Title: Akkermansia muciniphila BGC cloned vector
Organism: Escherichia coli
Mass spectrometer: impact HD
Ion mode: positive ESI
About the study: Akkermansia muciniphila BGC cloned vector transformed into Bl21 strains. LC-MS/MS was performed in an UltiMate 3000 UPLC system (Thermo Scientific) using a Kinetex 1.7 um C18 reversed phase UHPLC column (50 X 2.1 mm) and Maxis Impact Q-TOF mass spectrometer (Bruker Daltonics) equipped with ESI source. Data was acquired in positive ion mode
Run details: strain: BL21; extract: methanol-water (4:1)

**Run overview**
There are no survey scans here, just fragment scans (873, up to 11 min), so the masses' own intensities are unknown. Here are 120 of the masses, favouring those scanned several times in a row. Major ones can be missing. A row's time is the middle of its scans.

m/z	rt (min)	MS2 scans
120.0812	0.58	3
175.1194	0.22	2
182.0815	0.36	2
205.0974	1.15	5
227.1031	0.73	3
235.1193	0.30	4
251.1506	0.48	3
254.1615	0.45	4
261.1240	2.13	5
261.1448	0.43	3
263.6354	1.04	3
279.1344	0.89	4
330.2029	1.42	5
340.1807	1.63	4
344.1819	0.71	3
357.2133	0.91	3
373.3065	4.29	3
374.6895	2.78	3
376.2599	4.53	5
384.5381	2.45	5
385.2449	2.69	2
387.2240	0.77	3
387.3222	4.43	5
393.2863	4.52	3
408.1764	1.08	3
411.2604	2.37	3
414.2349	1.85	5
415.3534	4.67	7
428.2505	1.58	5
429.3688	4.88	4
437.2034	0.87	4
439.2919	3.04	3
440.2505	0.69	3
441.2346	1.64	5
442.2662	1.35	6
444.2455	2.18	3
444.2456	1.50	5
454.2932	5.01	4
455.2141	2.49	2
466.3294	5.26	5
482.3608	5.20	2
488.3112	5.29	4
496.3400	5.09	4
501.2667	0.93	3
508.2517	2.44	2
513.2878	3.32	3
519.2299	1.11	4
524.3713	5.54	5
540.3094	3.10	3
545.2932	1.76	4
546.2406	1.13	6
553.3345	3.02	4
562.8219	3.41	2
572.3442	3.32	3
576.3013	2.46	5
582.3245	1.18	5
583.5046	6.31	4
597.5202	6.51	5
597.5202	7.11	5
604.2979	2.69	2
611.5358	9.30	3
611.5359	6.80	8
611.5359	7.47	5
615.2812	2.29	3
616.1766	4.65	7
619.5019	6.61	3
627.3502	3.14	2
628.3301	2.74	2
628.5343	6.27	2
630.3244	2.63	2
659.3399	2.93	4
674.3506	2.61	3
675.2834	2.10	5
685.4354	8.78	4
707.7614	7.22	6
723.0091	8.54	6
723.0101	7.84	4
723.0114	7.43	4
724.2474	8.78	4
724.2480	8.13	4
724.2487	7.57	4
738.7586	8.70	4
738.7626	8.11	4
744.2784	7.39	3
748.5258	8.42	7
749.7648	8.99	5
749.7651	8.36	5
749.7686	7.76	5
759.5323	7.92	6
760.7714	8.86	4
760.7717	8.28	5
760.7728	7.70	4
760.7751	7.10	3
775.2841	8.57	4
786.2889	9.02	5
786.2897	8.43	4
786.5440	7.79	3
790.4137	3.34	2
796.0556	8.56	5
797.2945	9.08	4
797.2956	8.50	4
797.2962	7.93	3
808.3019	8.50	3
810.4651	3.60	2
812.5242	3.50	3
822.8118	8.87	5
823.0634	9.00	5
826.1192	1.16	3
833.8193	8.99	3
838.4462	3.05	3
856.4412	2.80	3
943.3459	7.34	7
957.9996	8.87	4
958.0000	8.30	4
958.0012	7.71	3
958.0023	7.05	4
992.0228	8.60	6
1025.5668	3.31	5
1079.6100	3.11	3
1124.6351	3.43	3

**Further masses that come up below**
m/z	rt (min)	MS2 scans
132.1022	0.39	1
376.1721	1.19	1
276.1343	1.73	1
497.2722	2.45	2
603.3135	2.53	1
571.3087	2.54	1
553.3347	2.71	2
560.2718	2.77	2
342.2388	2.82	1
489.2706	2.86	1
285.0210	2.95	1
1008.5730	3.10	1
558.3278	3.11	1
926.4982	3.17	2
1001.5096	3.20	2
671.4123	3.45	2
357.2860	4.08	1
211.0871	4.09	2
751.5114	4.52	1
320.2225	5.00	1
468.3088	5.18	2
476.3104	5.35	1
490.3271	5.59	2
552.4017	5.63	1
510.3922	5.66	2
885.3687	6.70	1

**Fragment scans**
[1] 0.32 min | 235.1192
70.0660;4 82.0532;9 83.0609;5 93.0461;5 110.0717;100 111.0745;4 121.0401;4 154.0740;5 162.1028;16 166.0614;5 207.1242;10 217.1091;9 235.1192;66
Putatively Cyclo(his-pro) (C11H14N4O2, [M+H]+): O=C1NC(Cc2cnc[nH]2)C(=O)N2CCCC12.
Fragment ions:
  70.0660 C4H8N+
  83.0609 C4H7N2+
  110.0717 C5H8N3+
  121.0401 C6H5N2O+
  162.1028 C9H12N3+
  166.0614 C7H8N3O2+
  207.1242 C10H15N4O+
  217.1091 C11H13N4O+
  235.1192 C11H15N4O2+ precursor

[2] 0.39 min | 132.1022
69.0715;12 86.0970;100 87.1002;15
Tentatively Leucine, CC(C)CC(N)C(=O)O or a related isomer (C6H13NO2, [M+H]+).
Fragment ions:
  86.0970 C5H12N+

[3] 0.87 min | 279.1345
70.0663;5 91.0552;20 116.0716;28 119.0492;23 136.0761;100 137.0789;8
C14H18N2O4, seen as [M+H]+. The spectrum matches tyrosyl-proline, C1CCN(C(=O)C(N)Cc2ccc(O)cc2)C1C(=O)O (MSI level 2).
Fragment ions:
  91.0552 C7H7+ benzyl/tropylium
  116.0716 C5H10NO2+ (*N1CCCC1C(=O)O)
  119.0492 C8H7O+
  136.0761 C8H10NO+ tyrosine immonium

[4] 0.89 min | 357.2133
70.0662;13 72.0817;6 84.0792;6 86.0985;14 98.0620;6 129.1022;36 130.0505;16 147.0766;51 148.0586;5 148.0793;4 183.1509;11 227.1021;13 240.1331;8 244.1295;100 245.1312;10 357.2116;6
Tentatively Ile-Pro-Gln, CCC(C)C(N)C(=O)N1CCCC1C(=O)NC(CCC(N)=O)C(=O)O or a related isomer (C16H28N4O5, [M+H]+).
Chance of each structure for C16H28N4O5 [M+H]+:
  Ile-Pro-Gln, CCC(C)C(N)C(=O)N1CCCC1C(=O)NC(CCC(N)=O)C(=O)O, p=0.38
  Leu-Pro-Gln, CC(C)CC(N)C(=O)N1CCCC1C(=O)NC(CCC(N)=O)C(=O)O, p=0.20
  not listed, p=0.42
Fragment ions:
  70.0662 C4H8N+
  72.0817 C4H10N+
  129.1022 C6H13N2O+
  130.0505 C5H8NO3+
  147.0766 C5H11N2O3+
  244.1295 C10H18N3O4+
  357.2116 C16H29N4O5+ precursor

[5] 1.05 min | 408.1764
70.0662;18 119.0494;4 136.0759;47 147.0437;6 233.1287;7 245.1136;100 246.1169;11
Likely Tyr-Pro-Glu, NC(Cc1ccc(O)cc1)C(=O)N1CCCC1C(=O)NC(CCC(=O)O)C(=O)O or a close isomer (C19H25N3O7, [M+H]+). Class: Polypeptides.
Fragment ions:
  70.0662 C4H8N+
  119.0494 C8H7O+
  136.0759 C8H10NO+
  147.0437 C9H7O2+
  233.1287 C13H17N2O2+
  245.1136 C10H17N2O5+

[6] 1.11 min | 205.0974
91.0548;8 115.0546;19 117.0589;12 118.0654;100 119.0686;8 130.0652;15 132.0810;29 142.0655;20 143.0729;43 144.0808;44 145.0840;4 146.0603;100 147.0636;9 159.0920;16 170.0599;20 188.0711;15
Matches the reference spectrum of Tryptophan. Formula C11H12N2O2, ion [M+H]+, structure NC(Cc1c[nH]c2ccccc12)C(=O)O.
Fragment ions:
  91.0548 C7H7+
  115.0546 C9H7+
  118.0654 C8H8N+ (*c1c[nH]c2ccccc12)
  130.0652 C9H8N+ indolylmethyl (quinolinium)
  132.0810 C9H10N+ (*Cc1c[nH]c2ccccc12)
  142.0655 C10H8N+
  143.0729 C10H9N+•
  144.0808 C10H10N+
  146.0603 C9H8NO+
  159.0920 C10H11N2+ tryptophan immonium
  170.0599 C11H8NO+
  188.0711 C11H10NO2+

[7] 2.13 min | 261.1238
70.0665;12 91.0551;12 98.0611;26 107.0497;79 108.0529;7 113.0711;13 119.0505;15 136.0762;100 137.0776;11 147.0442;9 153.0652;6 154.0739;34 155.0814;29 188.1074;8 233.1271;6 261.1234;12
Level 2: cyclo(tyrosyl-prolyl) | C14H16N2O3 | [M+H]+ | O=C1C(Cc2ccc(O)cc2)N=C(O)C2CCCN12.
Fragment ions:
  91.0551 C7H7+ benzyl/tropylium
  98.0611 C5H8NO+
  107.0497 C7H7O+ hydroxybenzyl
  113.0711 C5H9N2O+
  136.0762 C8H10NO+ tyrosine immonium
  147.0442 C9H7O2+
  154.0739 C7H10N2O2+•
  155.0814 C7H11N2O2+ (*C1N=C(O)C2CCCN2C1=O)
  188.1074 C12H14NO+
  261.1234 C14H17N2O3+ precursor

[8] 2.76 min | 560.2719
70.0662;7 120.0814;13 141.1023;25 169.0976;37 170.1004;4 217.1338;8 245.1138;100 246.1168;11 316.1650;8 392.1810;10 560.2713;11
Likely CC(N)C(=O)N1CCCC1C(=O)NC(Cc1ccccc1)C(=O)N1CCCC1C(=O)NC(CCC(=O)O)C(=O)O or a close isomer (C27H37N5O8, [M+H]+). Class: Polypeptides.
Fragment ions:
  70.0662 C4H8N+
  120.0814 C8H10N+
  141.1023 C7H13N2O+
  169.0976 C8H13N2O2+
  217.1338 C13H17N2O+
  245.1138 C10H17N2O5+
  560.2713 C27H38N5O8+ precursor

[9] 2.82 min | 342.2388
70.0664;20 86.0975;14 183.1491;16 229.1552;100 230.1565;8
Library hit: diprotin A; C17H31N3O4; [M+H]+; CCC(C)C(N)C(=O)N1CCCC1C(=O)NC(C(=O)O)C(C)CC. No standard was run, so an isomer is possible.
Fragment ions:
  86.0975 C5H12N+
  183.1491 C10H19N2O+
  229.1552 C11H21N2O3+

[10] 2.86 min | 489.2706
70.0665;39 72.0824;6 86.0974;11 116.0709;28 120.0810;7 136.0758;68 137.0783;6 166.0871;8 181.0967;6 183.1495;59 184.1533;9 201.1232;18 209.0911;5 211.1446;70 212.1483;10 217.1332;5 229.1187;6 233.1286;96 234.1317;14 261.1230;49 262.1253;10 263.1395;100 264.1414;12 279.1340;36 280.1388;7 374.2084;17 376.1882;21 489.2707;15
Tentatively CC(C)CC(N)C(=O)N1CCCC1C(=O)NC(Cc1ccc(O)cc1)C(=O)N1CCCC1C(=O)O or a related isomer (C25H36N4O6, [M+H]+). Class: Polypeptides.
Chance of each structure for C25H36N4O6 [M+H]+:
  CC(C)CC(N)C(=O)N1CCCC1C(=O)NC(Cc1ccc(O)cc1)C(=O)N1CCCC1C(=O)O, p=0.34
  CCC(C)C(N)C(=O)N1CCCC1C(=O)NC(Cc1ccc(O)cc1)C(=O)N1CCCC1C(=O)O (in silico), p=0.06
  not listed, p=0.60
Fragment ions:
  86.0974 C5H12N+
  116.0709 C5H10NO2+
  120.0810 C8H10N+
  136.0758 C8H10NO+
  166.0871 C9H12NO2+
  181.0967 C9H13N2O2+
  183.1495 C10H19N2O+
  201.1232 C9H17N2O3+
  211.1446 C11H19N2O2+
  217.1332 C13H17N2O+
  229.1187 C10H17N2O4+
  233.1286 C13H17N2O2+
  263.1395 C14H19N2O3+
  279.1340 C14H19N2O4+
  374.2084 C20H28N3O4+
  376.1882 C19H26N3O5+
  489.2707 C25H37N4O6+ precursor

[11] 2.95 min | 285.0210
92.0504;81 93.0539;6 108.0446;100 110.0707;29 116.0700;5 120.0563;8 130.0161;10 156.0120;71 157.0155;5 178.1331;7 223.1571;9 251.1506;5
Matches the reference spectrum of Sulfachloropyridazine. Formula C10H9ClN4O2S, ion [M+H]+, structure Nc1ccc(S(=O)(=O)Nc2ccc(Cl)nn2)cc1. Compound class: Benzenoids > Benzene and substituted derivatives.
Fragment ions:
  92.0504 C6H6N+ (*c1ccc(N)cc1)
  108.0446 C6H6NO+
  120.0563 C6H6N3+
  130.0161 C4H5ClN3+ (*Nc1ccc(Cl)nn1)
  156.0120 C6H6NO2S+ (*S(=O)(=O)c1ccc(N)cc1)

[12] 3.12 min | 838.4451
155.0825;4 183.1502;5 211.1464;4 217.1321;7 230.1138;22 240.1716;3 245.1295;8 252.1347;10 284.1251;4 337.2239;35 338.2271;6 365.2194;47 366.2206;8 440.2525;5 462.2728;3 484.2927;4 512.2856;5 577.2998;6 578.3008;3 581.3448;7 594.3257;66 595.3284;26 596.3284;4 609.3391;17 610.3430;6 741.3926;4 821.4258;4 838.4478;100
Tentatively CCC(C)C(NC(=O)C1CCCN1C(=O)CNC(=O)C1CCCN1C(=O)C(Cc1ccccc1)NC(=O)C1CCCN1)C(=O)N1CCCC1C(=O)NC(CC(N)=O)C(=O)O or a related isomer (C41H59N9O10, [M+H]+). Class: Peptidomimetics.
Fragment ions:
  155.0825 C7H11N2O2+
  183.1502 C10H19N2O+
  230.1138 C9H16N3O4+
  240.1716 C12H22N3O2+
  245.1295 C14H17N2O2+
  252.1347 C12H18N3O3+
  577.2998 C27H41N6O8+
  594.3257 C27H44N7O8+
  741.3926 C36H53N8O9+
  838.4478 C41H60N9O10+ precursor

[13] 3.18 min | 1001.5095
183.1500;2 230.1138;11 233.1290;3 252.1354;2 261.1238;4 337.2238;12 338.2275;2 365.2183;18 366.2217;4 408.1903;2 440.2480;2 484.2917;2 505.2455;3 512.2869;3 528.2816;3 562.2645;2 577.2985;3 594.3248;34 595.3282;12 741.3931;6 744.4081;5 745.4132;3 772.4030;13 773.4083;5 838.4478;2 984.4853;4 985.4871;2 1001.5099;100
Tentatively CCC(C)C(NC(=O)C1CCCN1C(=O)CNC(=O)C1CCCN1C(=O)C(Cc1ccccc1)NC(=O)C1CCCN1C(=O)C(N)Cc1ccc(O)cc1)C(=O)N1CCCC1C(=O)NC(CC(N)=O)C(=O)O or a related isomer (C50H68N10O12, [M+H]+).
Chance of each structure for C50H68N10O12 [M+H]+:
  CCC(C)C(NC(=O)C1CCCN1C(=O)CNC(=O)C1CCCN1C(=O)C(Cc1ccccc1)NC(=O)C1CCCN1C(=O)C(N)Cc1ccc(O)cc1)C(=O)N1CCCC1C(=O)NC(CC(N)=O)C(=O)O, p=0.38
  not listed, p=0.62
Fragment ions:
  183.1500 C10H19N2O+
  230.1138 C9H16N3O4+
  233.1290 C13H17N2O2+
  252.1354 C12H18N3O3+
  261.1238 C14H17N2O3+
  440.2480 C15H34N7O8+
  984.4853 C50H66N9O12+
  1001.5099 C50H69N10O12+ precursor

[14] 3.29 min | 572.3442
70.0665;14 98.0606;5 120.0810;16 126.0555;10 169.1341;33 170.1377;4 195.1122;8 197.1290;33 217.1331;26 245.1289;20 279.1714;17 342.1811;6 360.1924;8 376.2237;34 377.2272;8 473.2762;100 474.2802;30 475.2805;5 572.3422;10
Tentatively CC(C)CC(NC(=O)C(Cc1ccccc1)NC(=O)C1CCCN1C(=O)C1CCCN1C(=O)C(N)C(C)C)C(=O)O or a related isomer (C30H45N5O6, [M+H]+). Class: Polypeptides.
Fragment ions:
  98.0606 C5H8NO+
  120.0810 C8H10N+
  126.0555 C6H8NO2+
  169.1341 C9H17N2O+
  197.1290 C10H17N2O2+
  217.1331 C11H15N5+•
  245.1289 C14H17N2O2+
  279.1714 C15H23N2O3+
  342.1811 C19H24N3O3+
  360.1924 C19H26N3O4+
  376.2237 C20H30N3O4+
  473.2762 C25H37N4O5+
  572.3422 C30H46N5O6+ precursor

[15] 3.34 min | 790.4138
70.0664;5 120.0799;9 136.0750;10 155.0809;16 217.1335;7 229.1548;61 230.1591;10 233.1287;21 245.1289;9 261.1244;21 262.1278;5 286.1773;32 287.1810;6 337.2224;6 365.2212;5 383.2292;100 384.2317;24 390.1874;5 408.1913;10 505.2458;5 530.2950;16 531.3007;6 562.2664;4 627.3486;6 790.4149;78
Likely CCC(C)C(NC(=O)C1CCCN1C(=O)CNC(=O)C1CCCN1C(=O)C(Cc1ccccc1)NC(=O)C1CCCN1C(=O)C(N)Cc1ccc(O)cc1)C(=O)O or a close isomer (C41H55N7O9, [M+H]+).
Fragment ions:
  136.0750 C6H8N4+•
  155.0809 C5H9N5O+•
  217.1335 C13H17N2O+
  229.1548 C11H21N2O3+
  233.1287 C13H17N2O2+
  245.1289 C14H17N2O2+
  261.1244 C14H17N2O3+
  337.2224 C16H33O7+
  530.2950 C22H40N7O8+
  562.2664 C30H36N5O6+
  790.4149 C41H56N7O9+ precursor

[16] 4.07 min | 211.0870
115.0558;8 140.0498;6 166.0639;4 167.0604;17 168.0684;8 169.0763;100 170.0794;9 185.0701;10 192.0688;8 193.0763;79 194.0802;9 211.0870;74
1-acetyl beta carboline, C13H10N2O, [M+H]+, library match (level 2). SMILES CC(=O)c1nccc2c1[nH]c1ccccc12 Regioisomers cannot be ruled out by MS2.
Fragment ions:
  167.0604 C11H7N2+
  169.0763 C11H9N2+
  193.0763 C13H9N2+
  211.0870 C13H11N2O+ precursor

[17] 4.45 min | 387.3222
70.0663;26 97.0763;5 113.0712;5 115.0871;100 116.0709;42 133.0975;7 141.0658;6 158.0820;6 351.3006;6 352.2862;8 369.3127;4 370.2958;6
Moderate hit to 3-hydroxyhexadecanoyl ornithine, CCCCCCCCCCCCCC(O)CC(=O)NC(CCCN)C(=O)O; C21H42N2O4 as [M+H]+. The formula is firmer than the structure. Could also be (3-hydroxypentadecanoyl)lysine.
Fragment ions:
  113.0712 C5H9N2O+
  115.0871 C5H11N2O+
  116.0709 C5H10NO2+
  133.0975 C5H13N2O2+
  351.3006 C21H39N2O2+
  352.2862 C21H38NO3+
  369.3127 C21H41N2O3+

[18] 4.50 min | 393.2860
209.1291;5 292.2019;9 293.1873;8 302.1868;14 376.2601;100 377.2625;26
Tentatively CC(C)(C)C(=O)Nc1cc(NC(=O)C(C)(C)C)cc(NC(=O)C(C)(C)C)c1 (C21H33N3O3, [M+NH4]+). Class: Benzene and substituted derivatives.
Chance of each structure for C21H33N3O3 [M+NH4]+:
  CC(C)(C)C(=O)Nc1cc(NC(=O)C(C)(C)C)cc(NC(=O)C(C)(C)C)c1, p=0.67
  N-[3,5-bis(2-methylbutanoylamino)phenyl]-2-methylbutanamide, CCC(C)C(=O)Nc1cc(NC(=O)C(C)CC)cc(NC(=O)C(C)CC)c1, p=0.05
  not listed, p=0.28
Fragment ions:
  209.1291 C11H17N2O2+
  292.2019 C16H26N3O2+
  293.1873 C16H25N2O3+
  376.2601 C21H34N3O3+

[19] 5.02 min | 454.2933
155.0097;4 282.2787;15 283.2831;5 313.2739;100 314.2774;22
Lipid: LPE 16:0 (C21H44NO7P, [M+H]+).
Fragment ions:
  313.2739 C19H37O3+

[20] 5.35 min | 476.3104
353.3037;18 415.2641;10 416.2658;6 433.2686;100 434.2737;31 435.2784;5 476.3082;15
A weak lead: LPE O-17:0, C22H48NO6P, [M+Na]+.
Fragment ions:
  353.3037 C20H42NaO3+
  433.2686 C20H43NaO6P+
  476.3082 C22H48NNaO6P+ precursor

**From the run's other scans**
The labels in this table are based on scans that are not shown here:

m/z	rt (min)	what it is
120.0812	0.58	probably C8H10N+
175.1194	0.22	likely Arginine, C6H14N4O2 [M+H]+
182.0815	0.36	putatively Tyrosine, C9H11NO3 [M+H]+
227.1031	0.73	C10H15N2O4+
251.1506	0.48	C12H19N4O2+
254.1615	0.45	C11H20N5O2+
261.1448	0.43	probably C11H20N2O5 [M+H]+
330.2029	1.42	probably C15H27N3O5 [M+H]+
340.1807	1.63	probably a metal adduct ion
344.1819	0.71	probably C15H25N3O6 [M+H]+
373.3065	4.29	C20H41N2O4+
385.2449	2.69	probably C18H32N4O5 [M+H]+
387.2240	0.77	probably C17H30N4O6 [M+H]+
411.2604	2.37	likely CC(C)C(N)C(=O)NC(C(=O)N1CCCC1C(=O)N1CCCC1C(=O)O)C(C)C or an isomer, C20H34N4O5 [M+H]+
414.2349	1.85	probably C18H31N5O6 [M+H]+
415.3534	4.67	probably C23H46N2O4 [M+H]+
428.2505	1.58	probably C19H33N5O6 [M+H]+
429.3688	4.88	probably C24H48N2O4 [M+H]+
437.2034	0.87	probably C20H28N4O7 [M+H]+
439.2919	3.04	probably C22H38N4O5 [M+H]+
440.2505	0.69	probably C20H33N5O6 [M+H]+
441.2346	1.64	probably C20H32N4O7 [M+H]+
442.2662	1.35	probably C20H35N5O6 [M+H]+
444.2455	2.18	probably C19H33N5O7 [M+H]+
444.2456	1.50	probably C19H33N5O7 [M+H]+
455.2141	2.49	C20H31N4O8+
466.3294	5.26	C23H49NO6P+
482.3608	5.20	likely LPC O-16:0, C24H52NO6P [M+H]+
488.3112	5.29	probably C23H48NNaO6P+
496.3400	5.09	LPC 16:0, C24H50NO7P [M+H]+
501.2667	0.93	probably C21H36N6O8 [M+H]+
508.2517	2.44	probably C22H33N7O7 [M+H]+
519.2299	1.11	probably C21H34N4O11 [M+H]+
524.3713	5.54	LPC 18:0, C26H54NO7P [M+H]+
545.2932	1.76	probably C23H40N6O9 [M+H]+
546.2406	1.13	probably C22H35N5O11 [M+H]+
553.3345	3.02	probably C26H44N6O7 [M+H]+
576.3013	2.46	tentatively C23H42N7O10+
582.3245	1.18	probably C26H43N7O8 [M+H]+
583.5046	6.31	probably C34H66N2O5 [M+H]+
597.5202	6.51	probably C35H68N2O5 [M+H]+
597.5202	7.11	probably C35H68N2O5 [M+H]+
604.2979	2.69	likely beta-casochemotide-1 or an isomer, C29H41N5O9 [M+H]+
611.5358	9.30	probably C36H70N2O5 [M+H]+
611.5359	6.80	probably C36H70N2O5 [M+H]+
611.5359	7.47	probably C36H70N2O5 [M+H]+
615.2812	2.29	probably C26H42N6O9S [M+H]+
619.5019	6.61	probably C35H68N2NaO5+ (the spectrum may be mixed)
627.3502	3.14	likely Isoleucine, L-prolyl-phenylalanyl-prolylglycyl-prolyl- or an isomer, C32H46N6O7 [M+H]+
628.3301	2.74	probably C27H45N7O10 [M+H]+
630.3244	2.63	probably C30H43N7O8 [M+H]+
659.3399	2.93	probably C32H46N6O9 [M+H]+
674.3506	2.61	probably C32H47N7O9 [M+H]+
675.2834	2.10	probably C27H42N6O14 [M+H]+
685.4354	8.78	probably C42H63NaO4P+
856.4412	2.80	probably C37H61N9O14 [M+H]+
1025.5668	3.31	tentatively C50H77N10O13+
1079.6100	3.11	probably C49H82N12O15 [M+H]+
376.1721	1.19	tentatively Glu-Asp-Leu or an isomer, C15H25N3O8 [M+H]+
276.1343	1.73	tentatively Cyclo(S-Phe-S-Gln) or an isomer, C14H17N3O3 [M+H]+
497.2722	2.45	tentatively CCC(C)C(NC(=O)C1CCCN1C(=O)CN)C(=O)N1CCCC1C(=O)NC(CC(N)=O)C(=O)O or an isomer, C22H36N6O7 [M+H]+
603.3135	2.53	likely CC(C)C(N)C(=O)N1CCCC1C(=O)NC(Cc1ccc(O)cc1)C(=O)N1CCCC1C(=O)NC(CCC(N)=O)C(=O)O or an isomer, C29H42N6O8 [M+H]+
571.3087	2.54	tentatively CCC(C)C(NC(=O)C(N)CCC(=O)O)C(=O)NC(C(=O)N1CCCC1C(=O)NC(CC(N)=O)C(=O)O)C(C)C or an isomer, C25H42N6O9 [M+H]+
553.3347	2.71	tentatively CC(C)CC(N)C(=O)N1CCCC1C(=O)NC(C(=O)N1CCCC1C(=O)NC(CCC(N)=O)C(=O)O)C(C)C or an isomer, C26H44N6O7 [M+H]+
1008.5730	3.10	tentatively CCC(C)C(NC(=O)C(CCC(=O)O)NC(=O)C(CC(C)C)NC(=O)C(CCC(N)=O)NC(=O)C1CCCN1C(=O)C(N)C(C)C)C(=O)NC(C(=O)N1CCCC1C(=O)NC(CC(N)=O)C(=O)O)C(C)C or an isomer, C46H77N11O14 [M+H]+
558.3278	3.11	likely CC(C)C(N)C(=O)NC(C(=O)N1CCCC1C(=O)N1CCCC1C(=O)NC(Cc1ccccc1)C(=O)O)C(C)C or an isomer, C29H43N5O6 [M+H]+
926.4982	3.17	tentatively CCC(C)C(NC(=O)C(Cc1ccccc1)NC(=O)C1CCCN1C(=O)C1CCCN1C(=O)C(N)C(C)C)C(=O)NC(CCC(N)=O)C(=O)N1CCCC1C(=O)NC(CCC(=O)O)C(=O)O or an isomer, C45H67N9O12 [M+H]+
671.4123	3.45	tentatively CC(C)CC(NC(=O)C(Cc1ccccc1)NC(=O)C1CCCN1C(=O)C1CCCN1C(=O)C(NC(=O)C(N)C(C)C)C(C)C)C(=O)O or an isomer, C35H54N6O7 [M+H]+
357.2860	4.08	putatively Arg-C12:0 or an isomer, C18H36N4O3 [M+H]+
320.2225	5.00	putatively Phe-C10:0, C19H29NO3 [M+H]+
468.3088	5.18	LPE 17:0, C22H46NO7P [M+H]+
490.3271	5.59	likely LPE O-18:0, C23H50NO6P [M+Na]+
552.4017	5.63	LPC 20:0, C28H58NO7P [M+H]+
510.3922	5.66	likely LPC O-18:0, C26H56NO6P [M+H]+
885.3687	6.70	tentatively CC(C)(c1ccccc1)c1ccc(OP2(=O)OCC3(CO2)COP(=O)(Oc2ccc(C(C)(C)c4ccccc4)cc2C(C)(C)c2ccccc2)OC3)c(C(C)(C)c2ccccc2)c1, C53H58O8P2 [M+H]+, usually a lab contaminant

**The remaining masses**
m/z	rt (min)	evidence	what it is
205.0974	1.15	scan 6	putatively Tryptophan, C11H12N2O2 [M+H]+
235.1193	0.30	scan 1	putatively Cyclo(his-pro), C11H14N4O2 [M+H]+
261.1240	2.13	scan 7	putatively cyclo(tyrosyl-prolyl), C14H16N2O3 [M+H]+
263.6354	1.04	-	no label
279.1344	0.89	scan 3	putatively tyrosyl-proline, C14H18N2O4 [M+H]+
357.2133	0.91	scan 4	tentatively Ile-Pro-Gln or an isomer, C16H28N4O5 [M+H]+
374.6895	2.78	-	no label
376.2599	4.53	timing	probably [M+H]+ of the molecule that gives 393.2863 (C21H33N3O3), usually a lab contaminant
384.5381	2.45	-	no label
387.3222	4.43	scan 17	tentatively 3-hydroxyhexadecanoyl ornithine or an isomer, C21H42N2O4 [M+H]+
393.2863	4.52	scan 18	tentatively CC(C)(C)C(=O)Nc1cc(NC(=O)C(C)(C)C)cc(NC(=O)C(C)(C)C)c1, C21H33N3O3 [M+NH4]+, usually a lab contaminant
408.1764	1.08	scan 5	likely Tyr-Pro-Glu or an isomer, C19H25N3O7 [M+H]+
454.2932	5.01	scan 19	LPE 16:0, C21H44NO7P [M+H]+
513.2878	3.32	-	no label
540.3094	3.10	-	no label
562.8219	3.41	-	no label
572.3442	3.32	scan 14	tentatively CC(C)CC(NC(=O)C(Cc1ccccc1)NC(=O)C1CCCN1C(=O)C1CCCN1C(=O)C(N)C(C)C)C(=O)O or an isomer, C30H45N5O6 [M+H]+
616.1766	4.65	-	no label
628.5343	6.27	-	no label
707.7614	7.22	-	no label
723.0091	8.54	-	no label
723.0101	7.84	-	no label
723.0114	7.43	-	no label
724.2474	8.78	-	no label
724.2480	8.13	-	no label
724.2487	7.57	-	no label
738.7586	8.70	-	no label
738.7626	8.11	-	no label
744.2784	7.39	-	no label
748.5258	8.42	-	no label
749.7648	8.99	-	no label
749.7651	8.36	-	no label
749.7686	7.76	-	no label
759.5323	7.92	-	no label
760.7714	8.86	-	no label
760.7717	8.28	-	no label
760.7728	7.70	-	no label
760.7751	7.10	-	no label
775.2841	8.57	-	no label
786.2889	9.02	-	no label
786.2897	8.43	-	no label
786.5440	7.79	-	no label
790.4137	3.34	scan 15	likely CCC(C)C(NC(=O)C1CCCN1C(=O)CNC(=O)C1CCCN1C(=O)C(Cc1ccccc1)NC(=O)C1CCCN1C(=O)C(N)Cc1ccc(O)cc1)C(=O)O or an isomer, C41H55N7O9 [M+H]+
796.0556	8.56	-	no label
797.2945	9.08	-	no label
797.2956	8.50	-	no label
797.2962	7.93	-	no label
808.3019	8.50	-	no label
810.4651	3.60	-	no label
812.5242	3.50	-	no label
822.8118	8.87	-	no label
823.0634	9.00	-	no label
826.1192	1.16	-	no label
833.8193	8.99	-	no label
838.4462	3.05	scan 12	tentatively CCC(C)C(NC(=O)C1CCCN1C(=O)CNC(=O)C1CCCN1C(=O)C(Cc1ccccc1)NC(=O)C1CCCN1)C(=O)N1CCCC1C(=O)NC(CC(N)=O)C(=O)O or an isomer, C41H59N9O10 [M+H]+
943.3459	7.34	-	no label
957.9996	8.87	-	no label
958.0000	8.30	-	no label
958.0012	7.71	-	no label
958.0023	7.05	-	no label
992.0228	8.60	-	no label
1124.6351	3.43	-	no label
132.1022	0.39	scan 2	tentatively Leucine or an isomer, C6H13NO2 [M+H]+
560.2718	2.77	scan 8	likely CC(N)C(=O)N1CCCC1C(=O)NC(Cc1ccccc1)C(=O)N1CCCC1C(=O)NC(CCC(=O)O)C(=O)O or an isomer, C27H37N5O8 [M+H]+
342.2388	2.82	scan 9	putatively diprotin A or an isomer, C17H31N3O4 [M+H]+
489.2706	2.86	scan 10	tentatively CC(C)CC(N)C(=O)N1CCCC1C(=O)NC(Cc1ccc(O)cc1)C(=O)N1CCCC1C(=O)O or an isomer, C25H36N4O6 [M+H]+
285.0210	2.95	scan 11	putatively Sulfachloropyridazine, C10H9ClN4O2S [M+H]+, often an added standard
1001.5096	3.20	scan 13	tentatively CCC(C)C(NC(=O)C1CCCN1C(=O)CNC(=O)C1CCCN1C(=O)C(Cc1ccccc1)NC(=O)C1CCCN1C(=O)C(N)Cc1ccc(O)cc1)C(=O)N1CCCC1C(=O)NC(CC(N)=O)C(=O)O or an isomer, C50H68N10O12 [M+H]+
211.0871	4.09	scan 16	putatively 1-acetyl beta carboline, C13H10N2O [M+H]+
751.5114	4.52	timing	probably [2M+H]+ of the molecule that gives 393.2863 (C21H33N3O3), usually a lab contaminant
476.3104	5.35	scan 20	tentatively LPE O-17:0, C22H48NO6P [M+Na]+

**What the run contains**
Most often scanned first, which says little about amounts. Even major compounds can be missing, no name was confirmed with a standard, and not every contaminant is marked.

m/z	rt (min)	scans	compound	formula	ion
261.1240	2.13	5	putatively cyclo(tyrosyl-prolyl)	C14H16N2O3	[M+H]+
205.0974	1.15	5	putatively Tryptophan	C11H12N2O2	[M+H]+
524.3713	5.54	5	LPC 18:0	C26H54NO7P	[M+H]+
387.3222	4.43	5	tentatively 3-hydroxyhexadecanoyl ornithine or an isomer	C21H42N2O4	[M+H]+
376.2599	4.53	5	tentatively CC(C)(C)C(=O)Nc1cc(NC(=O)C(C)(C)C)cc(NC(=O)C(C)(C)C)c1, usually a lab contaminant	C21H33N3O3	probably [M+H]+
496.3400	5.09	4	LPC 16:0	C24H50NO7P	[M+H]+
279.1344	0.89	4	putatively tyrosyl-proline	C14H18N2O4	[M+H]+
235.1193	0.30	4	putatively Cyclo(his-pro)	C11H14N4O2	[M+H]+
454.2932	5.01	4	LPE 16:0	C21H44NO7P	[M+H]+
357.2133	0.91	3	tentatively Ile-Pro-Gln or an isomer	C16H28N4O5	[M+H]+
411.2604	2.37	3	likely CC(C)C(N)C(=O)NC(C(=O)N1CCCC1C(=O)N1CCCC1C(=O)O)C(C)C or an isomer	C20H34N4O5	[M+H]+
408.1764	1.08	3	likely Tyr-Pro-Glu or an isomer	C19H25N3O7	[M+H]+
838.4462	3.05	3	tentatively CCC(C)C(NC(=O)C1CCCN1C(=O)CNC(=O)C1CCCN1C(=O)C(Cc1ccccc1)NC(=O)C1CCCN1)C(=O)N1CCCC1C(=O)NC(CC(N)=O)C(=O)O or an isomer	C41H59N9O10	[M+H]+
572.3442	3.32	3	tentatively CC(C)CC(NC(=O)C(Cc1ccccc1)NC(=O)C1CCCN1C(=O)C1CCCN1C(=O)C(N)C(C)C)C(=O)O or an isomer	C30H45N5O6	[M+H]+
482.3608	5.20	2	likely LPC O-16:0	C24H52NO6P	[M+H]+
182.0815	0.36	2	putatively Tyrosine	C9H11NO3	[M+H]+
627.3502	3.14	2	likely Isoleucine, L-prolyl-phenylalanyl-prolylglycyl-prolyl- or an isomer	C32H46N6O7	[M+H]+
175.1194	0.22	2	likely Arginine	C6H14N4O2	[M+H]+
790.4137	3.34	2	likely CCC(C)C(NC(=O)C1CCCN1C(=O)CNC(=O)C1CCCN1C(=O)C(Cc1ccccc1)NC(=O)C1CCCN1C(=O)C(N)Cc1ccc(O)cc1)C(=O)O or an isomer	C41H55N7O9	[M+H]+
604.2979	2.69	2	likely beta-casochemotide-1 or an isomer	C29H41N5O9	[M+H]+
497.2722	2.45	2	tentatively CCC(C)C(NC(=O)C1CCCN1C(=O)CN)C(=O)N1CCCC1C(=O)NC(CC(N)=O)C(=O)O or an isomer	C22H36N6O7	[M+H]+
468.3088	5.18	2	LPE 17:0	C22H46NO7P	[M+H]+
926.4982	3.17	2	tentatively CCC(C)C(NC(=O)C(Cc1ccccc1)NC(=O)C1CCCN1C(=O)C1CCCN1C(=O)C(N)C(C)C)C(=O)NC(CCC(N)=O)C(=O)N1CCCC1C(=O)NC(CCC(=O)O)C(=O)O or an isomer	C45H67N9O12	[M+H]+
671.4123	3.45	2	tentatively CC(C)CC(NC(=O)C(Cc1ccccc1)NC(=O)C1CCCN1C(=O)C1CCCN1C(=O)C(NC(=O)C(N)C(C)C)C(C)C)C(=O)O or an isomer	C35H54N6O7	[M+H]+
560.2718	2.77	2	likely CC(N)C(=O)N1CCCC1C(=O)NC(Cc1ccccc1)C(=O)N1CCCC1C(=O)NC(CCC(=O)O)C(=O)O or an isomer	C27H37N5O8	[M+H]+
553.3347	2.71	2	tentatively CC(C)CC(N)C(=O)N1CCCC1C(=O)NC(C(=O)N1CCCC1C(=O)NC(CCC(N)=O)C(=O)O)C(C)C or an isomer	C26H44N6O7	[M+H]+
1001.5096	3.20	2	tentatively CCC(C)C(NC(=O)C1CCCN1C(=O)CNC(=O)C1CCCN1C(=O)C(Cc1ccccc1)NC(=O)C1CCCN1C(=O)C(N)Cc1ccc(O)cc1)C(=O)N1CCCC1C(=O)NC(CC(N)=O)C(=O)O or an isomer	C50H68N10O12	[M+H]+
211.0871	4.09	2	putatively 1-acetyl beta carboline	C13H10N2O	[M+H]+
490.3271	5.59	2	likely LPE O-18:0	C23H50NO6P	[M+Na]+
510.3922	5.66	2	likely LPC O-18:0	C26H56NO6P	[M+H]+
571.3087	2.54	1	tentatively CCC(C)C(NC(=O)C(N)CCC(=O)O)C(=O)NC(C(=O)N1CCCC1C(=O)NC(CC(N)=O)C(=O)O)C(C)C or an isomer	C25H42N6O9	[M+H]+
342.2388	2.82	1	putatively diprotin A or an isomer	C17H31N3O4	[M+H]+
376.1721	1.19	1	tentatively Glu-Asp-Leu or an isomer	C15H25N3O8	[M+H]+
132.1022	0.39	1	tentatively Leucine or an isomer	C6H13NO2	[M+H]+
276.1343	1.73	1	tentatively Cyclo(S-Phe-S-Gln) or an isomer	C14H17N3O3	[M+H]+
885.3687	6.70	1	tentatively CC(C)(c1ccccc1)c1ccc(OP2(=O)OCC3(CO2)COP(=O)(Oc2ccc(C(C)(C)c4ccccc4)cc2C(C)(C)c2ccccc2)OC3)c(C(C)(C)c2ccccc2)c1, usually a lab contaminant	C53H58O8P2	[M+H]+
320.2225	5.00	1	putatively Phe-C10:0	C19H29NO3	[M+H]+
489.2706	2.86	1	tentatively CC(C)CC(N)C(=O)N1CCCC1C(=O)NC(Cc1ccc(O)cc1)C(=O)N1CCCC1C(=O)O or an isomer	C25H36N4O6	[M+H]+
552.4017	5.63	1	LPC 20:0	C28H58NO7P	[M+H]+
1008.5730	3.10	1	tentatively CCC(C)C(NC(=O)C(CCC(=O)O)NC(=O)C(CC(C)C)NC(=O)C(CCC(N)=O)NC(=O)C1CCCN1C(=O)C(N)C(C)C)C(=O)NC(C(=O)N1CCCC1C(=O)NC(CC(N)=O)C(=O)O)C(C)C or an isomer	C46H77N11O14	[M+H]+
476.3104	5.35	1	tentatively LPE O-17:0	C22H48NO6P	[M+Na]+
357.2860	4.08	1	putatively Arg-C12:0 or an isomer	C18H36N4O3	[M+H]+
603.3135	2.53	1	likely CC(C)C(N)C(=O)N1CCCC1C(=O)NC(Cc1ccc(O)cc1)C(=O)N1CCCC1C(=O)NC(CCC(N)=O)C(=O)O or an isomer	C29H42N6O8	[M+H]+
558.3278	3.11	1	likely CC(C)C(N)C(=O)NC(C(=O)N1CCCC1C(=O)N1CCCC1C(=O)NC(Cc1ccccc1)C(=O)O)C(C)C or an isomer	C29H43N5O6	[M+H]+
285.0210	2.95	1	putatively Sulfachloropyridazine, often an added standard	C10H9ClN4O2S	[M+H]+